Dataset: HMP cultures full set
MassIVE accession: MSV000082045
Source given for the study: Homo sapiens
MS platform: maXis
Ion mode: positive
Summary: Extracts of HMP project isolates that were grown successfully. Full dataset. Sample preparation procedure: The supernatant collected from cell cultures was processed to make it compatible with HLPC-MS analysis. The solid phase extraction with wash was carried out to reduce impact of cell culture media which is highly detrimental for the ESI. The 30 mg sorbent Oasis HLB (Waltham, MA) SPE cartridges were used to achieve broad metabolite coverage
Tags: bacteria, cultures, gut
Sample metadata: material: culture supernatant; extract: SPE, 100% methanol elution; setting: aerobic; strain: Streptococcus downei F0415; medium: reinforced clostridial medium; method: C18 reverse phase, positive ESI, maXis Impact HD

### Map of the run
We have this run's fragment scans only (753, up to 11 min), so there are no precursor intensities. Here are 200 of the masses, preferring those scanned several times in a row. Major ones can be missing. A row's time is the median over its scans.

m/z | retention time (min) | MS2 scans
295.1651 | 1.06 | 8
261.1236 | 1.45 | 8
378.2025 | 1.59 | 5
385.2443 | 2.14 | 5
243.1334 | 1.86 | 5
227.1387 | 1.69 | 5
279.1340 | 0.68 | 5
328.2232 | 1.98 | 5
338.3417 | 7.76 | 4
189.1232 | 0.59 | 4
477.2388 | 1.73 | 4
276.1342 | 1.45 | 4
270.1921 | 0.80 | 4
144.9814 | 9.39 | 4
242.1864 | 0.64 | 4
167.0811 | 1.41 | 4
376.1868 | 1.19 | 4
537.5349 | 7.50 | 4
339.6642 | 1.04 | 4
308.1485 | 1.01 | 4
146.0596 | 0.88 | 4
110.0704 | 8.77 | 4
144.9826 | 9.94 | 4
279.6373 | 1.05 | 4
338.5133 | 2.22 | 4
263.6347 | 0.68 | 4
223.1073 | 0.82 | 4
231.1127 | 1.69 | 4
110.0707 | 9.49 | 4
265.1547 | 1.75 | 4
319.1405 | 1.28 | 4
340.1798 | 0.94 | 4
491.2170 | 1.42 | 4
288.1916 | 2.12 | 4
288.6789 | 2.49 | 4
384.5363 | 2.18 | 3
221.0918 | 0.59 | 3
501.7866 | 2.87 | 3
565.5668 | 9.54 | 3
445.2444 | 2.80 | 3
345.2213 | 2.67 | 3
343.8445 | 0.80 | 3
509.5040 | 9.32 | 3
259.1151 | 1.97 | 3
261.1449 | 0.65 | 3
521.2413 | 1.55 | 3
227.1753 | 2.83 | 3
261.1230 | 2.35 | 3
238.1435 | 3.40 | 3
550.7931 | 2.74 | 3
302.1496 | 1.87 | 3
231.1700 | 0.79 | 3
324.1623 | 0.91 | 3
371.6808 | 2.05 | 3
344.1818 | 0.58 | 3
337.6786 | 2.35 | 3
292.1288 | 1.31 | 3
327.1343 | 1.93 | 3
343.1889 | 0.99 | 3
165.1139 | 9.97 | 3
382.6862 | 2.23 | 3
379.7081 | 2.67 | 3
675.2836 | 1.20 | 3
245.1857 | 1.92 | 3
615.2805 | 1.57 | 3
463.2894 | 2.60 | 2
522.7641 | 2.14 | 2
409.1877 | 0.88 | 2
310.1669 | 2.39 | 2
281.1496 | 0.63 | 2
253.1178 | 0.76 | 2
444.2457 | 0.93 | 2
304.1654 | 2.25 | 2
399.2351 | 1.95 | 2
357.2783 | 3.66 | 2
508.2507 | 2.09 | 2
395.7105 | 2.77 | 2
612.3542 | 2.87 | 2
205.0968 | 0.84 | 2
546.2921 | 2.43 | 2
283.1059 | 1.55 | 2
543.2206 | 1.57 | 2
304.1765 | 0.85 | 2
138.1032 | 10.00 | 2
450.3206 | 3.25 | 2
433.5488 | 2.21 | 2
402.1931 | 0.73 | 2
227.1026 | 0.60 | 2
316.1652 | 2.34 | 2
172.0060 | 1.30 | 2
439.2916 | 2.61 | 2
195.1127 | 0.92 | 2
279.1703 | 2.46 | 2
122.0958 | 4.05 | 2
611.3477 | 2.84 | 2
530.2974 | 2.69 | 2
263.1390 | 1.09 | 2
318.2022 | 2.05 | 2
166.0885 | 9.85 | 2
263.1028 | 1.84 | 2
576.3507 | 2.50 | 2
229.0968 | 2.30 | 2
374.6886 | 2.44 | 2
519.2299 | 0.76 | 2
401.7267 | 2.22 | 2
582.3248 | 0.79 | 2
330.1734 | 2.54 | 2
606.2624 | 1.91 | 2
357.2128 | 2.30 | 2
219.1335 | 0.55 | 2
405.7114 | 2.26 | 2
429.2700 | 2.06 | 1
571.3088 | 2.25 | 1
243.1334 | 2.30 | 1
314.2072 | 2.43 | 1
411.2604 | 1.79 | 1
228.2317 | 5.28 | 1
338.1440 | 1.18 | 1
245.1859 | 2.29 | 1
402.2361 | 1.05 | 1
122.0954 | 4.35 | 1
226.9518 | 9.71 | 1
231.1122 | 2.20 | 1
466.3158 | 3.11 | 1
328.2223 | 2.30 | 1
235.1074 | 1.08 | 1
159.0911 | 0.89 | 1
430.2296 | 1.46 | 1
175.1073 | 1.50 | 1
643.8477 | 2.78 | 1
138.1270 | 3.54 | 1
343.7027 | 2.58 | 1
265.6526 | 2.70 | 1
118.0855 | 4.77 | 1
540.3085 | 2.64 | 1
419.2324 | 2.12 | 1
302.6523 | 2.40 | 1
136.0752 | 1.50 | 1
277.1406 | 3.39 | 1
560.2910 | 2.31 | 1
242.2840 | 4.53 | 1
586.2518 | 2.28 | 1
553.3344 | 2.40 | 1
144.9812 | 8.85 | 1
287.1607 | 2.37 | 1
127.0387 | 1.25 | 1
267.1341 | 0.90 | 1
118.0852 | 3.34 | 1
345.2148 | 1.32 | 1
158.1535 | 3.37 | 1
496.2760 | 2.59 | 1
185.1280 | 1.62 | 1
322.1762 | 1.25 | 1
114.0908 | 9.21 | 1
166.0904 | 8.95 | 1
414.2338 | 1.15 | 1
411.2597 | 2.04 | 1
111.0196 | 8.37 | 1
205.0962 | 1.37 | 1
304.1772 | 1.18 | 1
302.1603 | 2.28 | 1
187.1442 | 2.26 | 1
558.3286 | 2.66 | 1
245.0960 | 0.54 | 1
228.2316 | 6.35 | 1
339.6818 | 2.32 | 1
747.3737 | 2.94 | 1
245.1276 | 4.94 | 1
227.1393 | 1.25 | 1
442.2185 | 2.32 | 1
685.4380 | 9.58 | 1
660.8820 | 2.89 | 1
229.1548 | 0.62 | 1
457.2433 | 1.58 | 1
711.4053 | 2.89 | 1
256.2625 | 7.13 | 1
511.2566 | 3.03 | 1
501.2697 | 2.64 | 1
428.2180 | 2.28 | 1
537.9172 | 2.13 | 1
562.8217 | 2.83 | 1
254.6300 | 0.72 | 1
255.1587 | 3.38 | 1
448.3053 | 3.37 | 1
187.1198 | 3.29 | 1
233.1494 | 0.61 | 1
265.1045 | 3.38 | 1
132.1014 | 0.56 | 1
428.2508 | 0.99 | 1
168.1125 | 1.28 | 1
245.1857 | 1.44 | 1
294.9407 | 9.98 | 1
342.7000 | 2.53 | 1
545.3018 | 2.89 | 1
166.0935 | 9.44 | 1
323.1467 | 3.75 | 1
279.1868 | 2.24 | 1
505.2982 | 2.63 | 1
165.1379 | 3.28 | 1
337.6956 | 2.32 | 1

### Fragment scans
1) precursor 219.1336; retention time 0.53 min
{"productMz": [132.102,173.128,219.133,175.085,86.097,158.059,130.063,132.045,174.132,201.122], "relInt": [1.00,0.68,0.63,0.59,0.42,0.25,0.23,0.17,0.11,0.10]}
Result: Tentatively Serylleucine, CC(C)CC(NC(=O)C(N)CO)C(=O)O or a related isomer (C9H18N2O4, [M+H]+). Class: Carboxylic acids and derivatives.
Peaks:
86.097: C5H12N+
132.102: C6H14NO2+
173.128: C8H17N2O2+
201.122: C9H17N2O3+
219.133: C9H19N2O4+ precursor

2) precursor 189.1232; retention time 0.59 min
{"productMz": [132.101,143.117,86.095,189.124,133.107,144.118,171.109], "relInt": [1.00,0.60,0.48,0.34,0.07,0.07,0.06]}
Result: Putatively Gly-Leu (C8H16N2O3, [M+H]+): O=C(O)C(CC(C)C)NC(=O)CN Regioisomers cannot be ruled out by MS2. (Organic acids and derivatives / Carboxylic acids and derivatives).
Peaks:
86.095: C5H12N+
132.101: C6H14NO2+
143.117: C7H15N2O+
189.124: C8H17N2O3+ precursor

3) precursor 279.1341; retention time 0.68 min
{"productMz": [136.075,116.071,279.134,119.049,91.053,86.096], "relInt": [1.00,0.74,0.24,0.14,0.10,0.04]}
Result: Formula C14H18N2O4, ion [M+H]+. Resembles tyrosyl-proline (NC(Cc1ccc(O)cc1)C(=O)N1CCCC1C(=O)O) but not peak for peak; possibly an isomer. Class: Carboxylic acids and derivatives.
Peaks:
86.096: C5H12N+
91.053: C7H7+
116.071: C5H10NO2+
119.049: C8H7O+
136.075: C8H10NO+
279.134: C14H19N2O4+ precursor

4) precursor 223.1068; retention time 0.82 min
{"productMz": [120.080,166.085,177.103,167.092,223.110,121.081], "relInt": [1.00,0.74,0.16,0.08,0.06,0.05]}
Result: Level 2: Glycyl-L-phenylalanine | C11H14N2O3 | [M+H]+ | NCC(=O)NC(Cc1ccccc1)C(=O)O. Compound class: Organic acids and derivatives > Carboxylic acids and derivatives.
Peaks:
166.085: C9H12NO2+ (piece *NC(Cc1ccccc1)C(=O)O)
177.103: C10H13N2O+

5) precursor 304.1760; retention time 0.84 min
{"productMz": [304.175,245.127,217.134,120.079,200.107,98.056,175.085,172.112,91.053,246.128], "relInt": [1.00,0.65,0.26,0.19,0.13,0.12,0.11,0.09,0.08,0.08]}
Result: Tentatively N=C(N)NCCCC1NC(=O)C(Cc2ccccc2)NC1=O or a related isomer (C15H21N5O2, [M+H]+). This scan alone may not settle the call.
Peaks:
172.112: C12H14N+
175.085: C10H11N2O+
200.107: C13H14NO+
245.127: C14H17N2O2+
304.175: C15H22N5O2+ precursor

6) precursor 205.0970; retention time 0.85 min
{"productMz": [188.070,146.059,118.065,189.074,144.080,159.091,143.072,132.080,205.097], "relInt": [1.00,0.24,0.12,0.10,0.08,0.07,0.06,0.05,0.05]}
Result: [M+H]+, C11H12N2O2, NC(Cc1c[nH]c2ccccc12)C(=O)O, Tryptophan [level 2] The spectrum does not separate it from O=C(O)CNCc1c[nH]c2ccccc12. Class: Organoheterocyclic compounds > Indoles and derivatives.
Peaks:
118.065: C8H8N+
132.080: C9H10N+
144.080: C10H10N+
146.059: C9H8NO+
159.091: C10H11N2+
188.070: C11H10NO2+
205.097: C11H13N2O2+ precursor

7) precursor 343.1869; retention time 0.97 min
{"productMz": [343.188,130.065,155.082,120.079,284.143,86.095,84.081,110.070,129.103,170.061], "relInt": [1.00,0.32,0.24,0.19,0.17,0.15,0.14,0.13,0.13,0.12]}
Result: Tentatively NC(N)=NCCCC1NC(=O)C(Cc2c[nH]c3ccccc23)NC1=O or a related isomer (C17H22N6O2, [M+H]+). Class: Indoles and derivatives. This scan alone may not settle the call.
Peaks:
84.081: C5H10N+
86.095: C5H12N+
110.070: C5H8N3+
129.103: C6H13N2O+
130.065: C9H8N+
155.082: C7H11N2O2+
343.188: C17H23N6O2+ precursor

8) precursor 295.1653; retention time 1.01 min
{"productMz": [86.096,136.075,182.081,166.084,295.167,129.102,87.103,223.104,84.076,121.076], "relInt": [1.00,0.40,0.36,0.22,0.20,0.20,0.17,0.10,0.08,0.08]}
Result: C15H23N2O4+; most likely C15H22N2O4 as [M+H]+. No structure assigned. Class: Carboxylic acids and derivatives.
Peaks:
86.096: C5H12N+
121.076: C7H9N2+
129.102: C6H13N2O+
136.075: C8H10NO+
182.081: C9H12NO3+
295.167: C15H23N2O4+ precursor
Structure candidates for C15H22N2O4 [M+H]+, most likely first:
H-Leu-Tyr-OH, CC(C)CC(N)C(=O)NC(Cc1ccc(O)cc1)C(=O)O 0.16
Ile-Tyr, CCC(C)C(N)C(=O)NC(Cc1ccc(O)cc1)C(=O)O 0.05
other 0.79

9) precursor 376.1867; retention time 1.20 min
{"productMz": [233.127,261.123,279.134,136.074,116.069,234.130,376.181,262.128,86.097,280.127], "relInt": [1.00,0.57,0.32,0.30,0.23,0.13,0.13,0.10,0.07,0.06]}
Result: Likely Pro-Tyr-Pro, O=C(NC(Cc1ccc(O)cc1)C(=O)N1CCCC1C(=O)O)C1CCCN1 or a close isomer (C19H25N3O5, [M+H]+).
Peaks:
86.097: C5H12N+
116.069: C5H10NO2+
136.074: C8H10NO+
233.127: C13H17N2O2+
261.123: C14H17N2O3+
279.134: C14H19N2O4+
376.181: C19H26N3O5+ precursor

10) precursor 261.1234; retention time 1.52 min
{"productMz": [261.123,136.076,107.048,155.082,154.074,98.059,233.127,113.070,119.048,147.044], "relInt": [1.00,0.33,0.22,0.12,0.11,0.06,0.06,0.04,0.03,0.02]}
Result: Level 2: cyclo(tyrosyl-prolyl) | C14H16N2O3 | [M+H]+ | O=C1C(Cc2ccc(O)cc2)N=C(O)C2CCCN12. (Organic acids and derivatives > Carboxylic acids and derivatives).
Peaks:
98.059: C5H8NO+
107.048: C7H7O+ hydroxybenzyl
119.048: C8H7O+
136.076: C8H10NO+ tyrosine immonium
147.044: C9H7O2+
154.074: C7H10N2O2+•
155.082: C7H11N2O2+ (piece *C1N=C(O)C2CCCN2C1=O)
233.127: C13H17N2O2+
261.123: C14H17N2O3+ precursor

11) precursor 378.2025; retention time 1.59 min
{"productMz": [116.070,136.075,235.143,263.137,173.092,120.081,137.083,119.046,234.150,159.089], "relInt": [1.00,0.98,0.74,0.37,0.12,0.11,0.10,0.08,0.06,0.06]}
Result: C19H28N3O5+; most likely C19H27N3O5 as [M+H]+. No structure assigned. Class: Carboxylic acids and derivatives.
Peaks:
116.070: C5H10NO2+
136.075: C8H10NO+
173.092: C7H13N2O3+
235.143: C13H19N2O2+
Structure candidates for C19H27N3O5 [M+H]+, most likely first:
Tyr-Val-Pro, CC(C)C(NC(=O)C(N)Cc1ccc(O)cc1)C(=O)N1CCCC1C(=O)O 0.14
Val-Tyr-Pro, CC(C)C(N)C(=O)NC(Cc1ccc(O)cc1)C(=O)N1CCCC1C(=O)O 0.07
other 0.79

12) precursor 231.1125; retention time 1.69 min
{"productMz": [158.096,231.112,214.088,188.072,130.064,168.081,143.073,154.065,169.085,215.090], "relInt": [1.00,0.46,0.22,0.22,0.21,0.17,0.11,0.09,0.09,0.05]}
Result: [M+H]+ of C13H14N2O2, probably Tetrahydroharman-3-carboxylic acid, CC1NC(C(=O)O)Cc2c1[nH]c1ccccc21. Class: Harmala alkaloids. This scan alone may not settle the call.
Peaks:
130.064: C9H8N+ indolylmethyl (quinolinium)
143.073: C10H9N+•
154.065: C11H8N+
158.096: C11H12N+
231.112: C13H15N2O2+ precursor
Structure candidates for C13H14N2O2 [M+H]+, most likely first:
Tetrahydroharman-3-carboxylic acid, CC1NC(C(=O)O)Cc2c1[nH]c1ccccc21 0.80
other 0.20

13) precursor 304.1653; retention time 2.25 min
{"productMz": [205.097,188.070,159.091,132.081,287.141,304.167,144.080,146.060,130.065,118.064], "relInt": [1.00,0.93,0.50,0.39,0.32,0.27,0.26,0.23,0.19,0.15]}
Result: Tentatively Val-trp, CC(C)C(N)C(=O)NC(Cc1c[nH]c2ccccc12)C(=O)O or a related isomer (C16H21N3O3, [M+H]+). Class: Carboxylic acids and derivatives.
Peaks:
130.065: C9H8N+
132.081: C9H10N+
144.080: C10H10N+
146.060: C9H8NO+
159.091: C10H11N2+
188.070: C11H10NO2+
205.097: C11H13N2O2+
304.167: C16H22N3O3+ precursor

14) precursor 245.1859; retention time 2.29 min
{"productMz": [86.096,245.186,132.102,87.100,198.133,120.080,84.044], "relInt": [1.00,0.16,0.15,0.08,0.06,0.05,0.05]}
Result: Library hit: Leucylleucine; C12H24N2O3; [M+H]+; C(=O)(O)C(CC(C)C)NC(=O)C(N)CC(C)C. Alternative with the same formula: H-Leu-Ile-OH (CCC(C)C(NC(=O)C(N)CC(C)C)C(=O)O). (Carboxylic acids and derivatives).
Peaks:
86.096: C5H12N+
132.102: C6H14NO2+
245.186: C12H25N2O3+ precursor

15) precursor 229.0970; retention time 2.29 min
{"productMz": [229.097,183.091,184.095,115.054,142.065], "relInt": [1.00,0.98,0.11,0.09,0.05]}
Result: Tentatively CC1=NC(C(=O)O)Cc2c1[nH]c1ccccc21 (C13H12N2O2, [M+H]+). This scan alone may not settle the call.
Peaks:
115.054: C9H7+
142.065: C10H8N+
183.091: C12H11N2+
229.097: C13H13N2O2+ precursor
Structure candidates for C13H12N2O2 [M+H]+, most likely first:
CC1=NC(C(=O)O)Cc2c1[nH]c1ccccc21 0.56
other 0.44

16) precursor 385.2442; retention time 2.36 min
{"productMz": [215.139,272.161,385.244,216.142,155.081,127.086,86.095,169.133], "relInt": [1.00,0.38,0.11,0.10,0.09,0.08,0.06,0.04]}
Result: C18H33N4O5+; most likely C18H32N4O5 as [M+H]+. No structure assigned. Class: Polypeptides.
Peaks:
86.095: C5H12N+
127.086: C6H11N2O+
155.081: C7H11N2O2+
169.133: C9H17N2O+
215.139: C10H19N2O3+
385.244: C18H33N4O5+ precursor
Structure candidates for C18H32N4O5 [M+H]+, most likely first:
CCC(C)C(N)C(=O)NCC(=O)N1CCCC1C(=O)NC(C(=O)O)C(C)C (in silico) 0.11
CC(C)CC(N)C(=O)NCC(=O)N1CCCC1C(=O)NC(C(=O)O)C(C)C (in silico) 0.11
other 0.78

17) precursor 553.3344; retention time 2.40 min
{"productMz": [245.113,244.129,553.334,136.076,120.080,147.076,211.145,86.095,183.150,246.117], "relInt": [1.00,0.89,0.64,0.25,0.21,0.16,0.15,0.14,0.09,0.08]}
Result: Tentatively CC(C)CC(N)C(=O)N1CCCC1C(=O)NC(C(=O)N1CCCC1C(=O)NC(CCC(N)=O)C(=O)O)C(C)C or a related isomer (C26H44N6O7, [M+H]+).
Peaks:
136.076: C8H10NO+
147.076: C5H11N2O3+
244.129: C10H18N3O4+
553.334: C26H45N6O7+ precursor

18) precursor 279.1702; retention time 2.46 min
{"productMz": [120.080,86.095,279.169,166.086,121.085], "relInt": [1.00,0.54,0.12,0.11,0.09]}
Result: Tentatively H-Phe-Leu-OH, CC(C)CC(NC(=O)C(N)Cc1ccccc1)C(=O)O or a related isomer (C15H22N2O3, [M+H]+). Class: Carboxylic acids and derivatives.
Peaks:
86.095: C5H12N+
166.086: C9H12NO2+
279.169: C15H23N2O3+ precursor

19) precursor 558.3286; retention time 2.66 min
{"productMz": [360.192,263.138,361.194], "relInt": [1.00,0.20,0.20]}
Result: Likely CC(C)C(N)C(=O)NC(C(=O)N1CCCC1C(=O)N1CCCC1C(=O)NC(Cc1ccccc1)C(=O)O)C(C)C or a close isomer (C29H43N5O6, [M+H]+). Class: Polypeptides.
Peaks:
263.138: C14H19N2O3+
360.192: C21H28O5+•

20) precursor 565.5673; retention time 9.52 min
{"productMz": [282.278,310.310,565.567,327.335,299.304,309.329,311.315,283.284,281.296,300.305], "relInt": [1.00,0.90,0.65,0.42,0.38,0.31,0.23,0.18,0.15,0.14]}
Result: Likely N-[2-(hexadecanoylamino)ethyl]octadecanamide, CCCCCCCCCCCCCCCCCC(=O)NCCNC(=O)CCCCCCCCCCCCCCC or a close isomer (C36H72N2O2, [M+H]+). Class: Fatty Acyls. This scan alone may not settle the call.
Peaks:
282.278: C18H36NO+
299.304: C18H39N2O+
310.310: C20H40NO+
327.335: C20H43N2O+
565.567: C36H73N2O2+ precursor

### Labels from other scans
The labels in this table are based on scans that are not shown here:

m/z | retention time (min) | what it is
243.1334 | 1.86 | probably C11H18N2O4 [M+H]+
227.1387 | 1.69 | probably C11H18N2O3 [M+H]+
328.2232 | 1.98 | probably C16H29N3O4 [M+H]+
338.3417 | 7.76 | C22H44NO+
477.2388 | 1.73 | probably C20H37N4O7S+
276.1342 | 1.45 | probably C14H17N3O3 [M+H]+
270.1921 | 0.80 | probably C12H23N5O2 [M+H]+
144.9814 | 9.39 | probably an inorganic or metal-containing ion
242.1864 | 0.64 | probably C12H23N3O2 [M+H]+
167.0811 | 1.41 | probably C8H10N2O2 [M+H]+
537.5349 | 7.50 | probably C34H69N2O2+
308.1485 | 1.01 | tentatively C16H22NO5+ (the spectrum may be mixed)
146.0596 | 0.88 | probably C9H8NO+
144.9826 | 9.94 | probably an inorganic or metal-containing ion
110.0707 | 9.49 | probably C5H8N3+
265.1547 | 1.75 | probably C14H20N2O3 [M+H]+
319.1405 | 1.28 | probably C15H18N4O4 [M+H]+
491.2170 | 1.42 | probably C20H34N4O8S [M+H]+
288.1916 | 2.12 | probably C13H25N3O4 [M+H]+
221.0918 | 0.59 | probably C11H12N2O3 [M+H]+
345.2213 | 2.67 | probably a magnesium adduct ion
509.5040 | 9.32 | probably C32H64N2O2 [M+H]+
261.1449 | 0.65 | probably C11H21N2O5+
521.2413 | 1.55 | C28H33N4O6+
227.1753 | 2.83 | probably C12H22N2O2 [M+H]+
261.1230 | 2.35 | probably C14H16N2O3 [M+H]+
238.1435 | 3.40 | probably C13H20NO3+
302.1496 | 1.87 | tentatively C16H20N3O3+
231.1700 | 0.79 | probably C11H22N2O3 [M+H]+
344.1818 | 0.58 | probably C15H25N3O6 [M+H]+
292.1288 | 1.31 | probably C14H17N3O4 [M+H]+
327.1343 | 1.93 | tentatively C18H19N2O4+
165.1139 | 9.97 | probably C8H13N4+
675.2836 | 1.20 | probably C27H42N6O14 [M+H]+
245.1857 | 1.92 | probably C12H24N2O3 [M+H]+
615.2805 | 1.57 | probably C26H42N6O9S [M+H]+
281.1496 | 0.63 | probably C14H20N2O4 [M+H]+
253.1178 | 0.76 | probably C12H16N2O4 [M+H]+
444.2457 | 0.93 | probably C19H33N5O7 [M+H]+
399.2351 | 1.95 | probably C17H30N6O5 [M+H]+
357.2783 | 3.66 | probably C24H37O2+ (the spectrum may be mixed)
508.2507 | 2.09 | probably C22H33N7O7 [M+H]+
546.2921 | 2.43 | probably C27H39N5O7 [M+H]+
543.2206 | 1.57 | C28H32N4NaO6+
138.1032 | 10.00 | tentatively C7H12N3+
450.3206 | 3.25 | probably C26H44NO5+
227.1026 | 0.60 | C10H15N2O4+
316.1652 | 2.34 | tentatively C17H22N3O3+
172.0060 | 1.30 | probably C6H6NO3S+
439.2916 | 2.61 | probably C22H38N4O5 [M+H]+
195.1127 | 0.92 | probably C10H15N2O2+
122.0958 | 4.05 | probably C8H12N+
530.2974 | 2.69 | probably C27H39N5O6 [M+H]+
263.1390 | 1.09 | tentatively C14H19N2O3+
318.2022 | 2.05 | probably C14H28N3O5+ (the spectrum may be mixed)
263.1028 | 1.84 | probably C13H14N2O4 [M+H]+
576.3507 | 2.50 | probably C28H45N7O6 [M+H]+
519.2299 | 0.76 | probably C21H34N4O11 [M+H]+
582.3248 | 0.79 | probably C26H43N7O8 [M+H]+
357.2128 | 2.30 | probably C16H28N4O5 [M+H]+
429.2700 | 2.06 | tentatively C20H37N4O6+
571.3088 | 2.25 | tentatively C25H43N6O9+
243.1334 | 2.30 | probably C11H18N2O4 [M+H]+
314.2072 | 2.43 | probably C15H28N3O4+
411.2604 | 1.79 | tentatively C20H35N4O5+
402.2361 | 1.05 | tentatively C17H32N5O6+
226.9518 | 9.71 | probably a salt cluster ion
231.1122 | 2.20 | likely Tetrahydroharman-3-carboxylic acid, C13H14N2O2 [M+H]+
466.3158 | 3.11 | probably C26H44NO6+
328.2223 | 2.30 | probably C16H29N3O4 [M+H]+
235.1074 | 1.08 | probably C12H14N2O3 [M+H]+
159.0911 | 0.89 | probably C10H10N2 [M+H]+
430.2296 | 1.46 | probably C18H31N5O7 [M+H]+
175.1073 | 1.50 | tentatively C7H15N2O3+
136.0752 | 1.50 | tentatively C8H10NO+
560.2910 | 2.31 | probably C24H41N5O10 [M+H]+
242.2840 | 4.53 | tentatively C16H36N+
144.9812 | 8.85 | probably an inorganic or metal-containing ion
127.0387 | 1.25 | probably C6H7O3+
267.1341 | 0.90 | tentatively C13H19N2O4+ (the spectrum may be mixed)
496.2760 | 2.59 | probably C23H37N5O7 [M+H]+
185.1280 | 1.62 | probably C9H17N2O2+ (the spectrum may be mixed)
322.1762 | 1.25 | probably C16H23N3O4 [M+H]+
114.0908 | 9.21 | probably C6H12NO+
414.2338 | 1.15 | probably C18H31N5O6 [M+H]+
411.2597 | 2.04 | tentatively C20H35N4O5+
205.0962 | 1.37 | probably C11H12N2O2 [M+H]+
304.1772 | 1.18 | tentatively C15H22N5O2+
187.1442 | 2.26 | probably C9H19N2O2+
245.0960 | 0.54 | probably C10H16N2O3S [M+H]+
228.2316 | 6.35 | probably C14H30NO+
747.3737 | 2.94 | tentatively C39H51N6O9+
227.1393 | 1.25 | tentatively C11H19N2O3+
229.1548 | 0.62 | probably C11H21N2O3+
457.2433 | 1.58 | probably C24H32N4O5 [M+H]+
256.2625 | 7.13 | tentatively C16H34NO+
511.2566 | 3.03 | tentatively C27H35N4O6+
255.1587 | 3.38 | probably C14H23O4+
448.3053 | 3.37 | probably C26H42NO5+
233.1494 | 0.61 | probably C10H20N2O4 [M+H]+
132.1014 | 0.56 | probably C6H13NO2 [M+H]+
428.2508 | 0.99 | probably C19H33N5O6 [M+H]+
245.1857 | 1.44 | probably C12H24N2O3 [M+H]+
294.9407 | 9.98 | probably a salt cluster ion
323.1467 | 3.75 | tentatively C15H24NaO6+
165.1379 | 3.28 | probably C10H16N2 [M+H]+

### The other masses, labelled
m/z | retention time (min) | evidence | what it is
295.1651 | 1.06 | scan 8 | probably C15H22N2O4 [M+H]+
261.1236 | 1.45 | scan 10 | putatively cyclo(tyrosyl-prolyl), C14H16N2O3 [M+H]+
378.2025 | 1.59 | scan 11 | probably C19H27N3O5 [M+H]+
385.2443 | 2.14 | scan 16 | probably C18H32N4O5 [M+H]+
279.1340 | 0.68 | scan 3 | tentatively tyrosyl-proline or an isomer, C14H18N2O4 [M+H]+
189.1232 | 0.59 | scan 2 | putatively Gly-Leu or an isomer, C8H16N2O3 [M+H]+
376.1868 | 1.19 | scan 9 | likely Pro-Tyr-Pro or an isomer, C19H25N3O5 [M+H]+
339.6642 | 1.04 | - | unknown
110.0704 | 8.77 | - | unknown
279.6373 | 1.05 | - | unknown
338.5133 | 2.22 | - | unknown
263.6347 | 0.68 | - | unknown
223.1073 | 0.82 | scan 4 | putatively Glycyl-L-phenylalanine, C11H14N2O3 [M+H]+
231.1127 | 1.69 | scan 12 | likely Tetrahydroharman-3-carboxylic acid, C13H14N2O2 [M+H]+
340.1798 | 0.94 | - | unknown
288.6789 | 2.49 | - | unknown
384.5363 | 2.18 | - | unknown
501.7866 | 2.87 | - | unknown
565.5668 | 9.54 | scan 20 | likely N-[2-(hexadecanoylamino)ethyl]octadecanamide or an isomer, C36H72N2O2 [M+H]+, usually a lab contaminant
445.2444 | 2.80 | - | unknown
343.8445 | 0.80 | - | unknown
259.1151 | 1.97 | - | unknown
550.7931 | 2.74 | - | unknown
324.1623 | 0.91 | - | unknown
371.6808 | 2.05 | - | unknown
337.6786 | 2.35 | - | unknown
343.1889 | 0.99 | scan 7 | tentatively NC(N)=NCCCC1NC(=O)C(Cc2c[nH]c3ccccc23)NC1=O or an isomer, C17H22N6O2 [M+H]+
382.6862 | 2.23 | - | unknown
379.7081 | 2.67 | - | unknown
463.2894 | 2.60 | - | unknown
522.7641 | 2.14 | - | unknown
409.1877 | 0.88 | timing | probably [2M+H]+ of the molecule that gives 205.0968 (putatively Tryptophan or an isomer)
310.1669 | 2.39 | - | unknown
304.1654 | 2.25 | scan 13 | tentatively Val-trp or an isomer, C16H21N3O3 [M+H]+
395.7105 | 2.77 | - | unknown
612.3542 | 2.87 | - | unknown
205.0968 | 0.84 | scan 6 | putatively Tryptophan or an isomer, C11H12N2O2 [M+H]+
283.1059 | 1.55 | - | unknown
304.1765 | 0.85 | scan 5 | tentatively N=C(N)NCCCC1NC(=O)C(Cc2ccccc2)NC1=O or an isomer, C15H21N5O2 [M+H]+
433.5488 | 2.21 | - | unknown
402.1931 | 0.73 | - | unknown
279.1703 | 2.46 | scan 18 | tentatively H-Phe-Leu-OH or an isomer, C15H22N2O3 [M+H]+
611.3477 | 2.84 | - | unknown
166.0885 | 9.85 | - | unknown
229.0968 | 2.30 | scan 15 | tentatively CC1=NC(C(=O)O)Cc2c1[nH]c1ccccc21, C13H12N2O2 [M+H]+
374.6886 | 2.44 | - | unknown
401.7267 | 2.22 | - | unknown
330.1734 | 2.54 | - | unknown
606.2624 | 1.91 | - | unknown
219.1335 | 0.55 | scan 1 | tentatively Serylleucine or an isomer, C9H18N2O4 [M+H]+
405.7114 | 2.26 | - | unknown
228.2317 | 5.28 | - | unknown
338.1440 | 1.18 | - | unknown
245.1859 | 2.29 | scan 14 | putatively Leucylleucine or an isomer, C12H24N2O3 [M+H]+
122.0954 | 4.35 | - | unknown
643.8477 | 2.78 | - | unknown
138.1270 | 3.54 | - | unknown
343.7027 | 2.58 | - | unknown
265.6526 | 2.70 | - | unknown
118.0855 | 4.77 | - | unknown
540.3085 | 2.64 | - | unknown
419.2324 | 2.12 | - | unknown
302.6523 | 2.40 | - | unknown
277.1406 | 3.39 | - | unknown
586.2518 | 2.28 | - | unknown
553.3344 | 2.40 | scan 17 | tentatively CC(C)CC(N)C(=O)N1CCCC1C(=O)NC(C(=O)N1CCCC1C(=O)NC(CCC(N)=O)C(=O)O)C(C)C or an isomer, C26H44N6O7 [M+H]+
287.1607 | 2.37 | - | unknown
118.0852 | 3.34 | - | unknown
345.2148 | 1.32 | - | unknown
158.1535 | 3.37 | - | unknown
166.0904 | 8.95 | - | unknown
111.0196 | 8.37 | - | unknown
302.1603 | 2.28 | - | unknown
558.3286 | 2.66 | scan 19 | likely CC(C)C(N)C(=O)NC(C(=O)N1CCCC1C(=O)N1CCCC1C(=O)NC(Cc1ccccc1)C(=O)O)C(C)C or an isomer, C29H43N5O6 [M+H]+
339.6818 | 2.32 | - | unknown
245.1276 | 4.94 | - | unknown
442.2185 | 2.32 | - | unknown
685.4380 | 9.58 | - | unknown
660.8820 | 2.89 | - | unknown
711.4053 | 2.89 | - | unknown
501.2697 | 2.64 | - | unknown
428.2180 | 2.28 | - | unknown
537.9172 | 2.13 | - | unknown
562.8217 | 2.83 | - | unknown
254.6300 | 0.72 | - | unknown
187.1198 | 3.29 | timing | probably [M+Na]+ of the molecule that gives 165.1379 (C10H16N2)
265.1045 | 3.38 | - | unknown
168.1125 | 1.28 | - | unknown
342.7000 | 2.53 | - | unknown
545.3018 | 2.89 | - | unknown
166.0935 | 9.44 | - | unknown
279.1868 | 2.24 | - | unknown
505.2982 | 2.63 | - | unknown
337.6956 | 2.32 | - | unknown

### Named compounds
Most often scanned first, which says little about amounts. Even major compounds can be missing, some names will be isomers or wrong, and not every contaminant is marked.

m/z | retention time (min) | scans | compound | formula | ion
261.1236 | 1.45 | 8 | putatively cyclo(tyrosyl-prolyl) | C14H16N2O3 | [M+H]+
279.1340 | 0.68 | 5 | tentatively tyrosyl-proline or an isomer | C14H18N2O4 | [M+H]+
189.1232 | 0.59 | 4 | putatively Gly-Leu or an isomer | C8H16N2O3 | [M+H]+
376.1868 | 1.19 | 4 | likely Pro-Tyr-Pro or an isomer | C19H25N3O5 | [M+H]+
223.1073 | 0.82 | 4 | putatively Glycyl-L-phenylalanine | C11H14N2O3 | [M+H]+
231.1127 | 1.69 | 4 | likely Tetrahydroharman-3-carboxylic acid | C13H14N2O2 | [M+H]+
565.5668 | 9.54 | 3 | likely N-[2-(hexadecanoylamino)ethyl]octadecanamide or an isomer, usually a lab contaminant | C36H72N2O2 | [M+H]+
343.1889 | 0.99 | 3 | tentatively NC(N)=NCCCC1NC(=O)C(Cc2c[nH]c3ccccc23)NC1=O or an isomer | C17H22N6O2 | [M+H]+
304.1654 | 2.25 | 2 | tentatively Val-trp or an isomer | C16H21N3O3 | [M+H]+
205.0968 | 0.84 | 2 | putatively Tryptophan or an isomer | C11H12N2O2 | [M+H]+
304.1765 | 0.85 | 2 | tentatively N=C(N)NCCCC1NC(=O)C(Cc2ccccc2)NC1=O or an isomer | C15H21N5O2 | [M+H]+
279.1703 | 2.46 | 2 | tentatively H-Phe-Leu-OH or an isomer | C15H22N2O3 | [M+H]+
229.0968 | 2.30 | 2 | tentatively CC1=NC(C(=O)O)Cc2c1[nH]c1ccccc21 | C13H12N2O2 | [M+H]+
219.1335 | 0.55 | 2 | tentatively Serylleucine or an isomer | C9H18N2O4 | [M+H]+
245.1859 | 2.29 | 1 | putatively Leucylleucine or an isomer | C12H24N2O3 | [M+H]+
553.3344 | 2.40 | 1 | tentatively CC(C)CC(N)C(=O)N1CCCC1C(=O)NC(C(=O)N1CCCC1C(=O)NC(CCC(N)=O)C(=O)O)C(C)C or an isomer | C26H44N6O7 | [M+H]+
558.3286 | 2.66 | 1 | likely CC(C)C(N)C(=O)NC(C(=O)N1CCCC1C(=O)N1CCCC1C(=O)NC(Cc1ccccc1)C(=O)O)C(C)C or an isomer | C29H43N5O6 | [M+H]+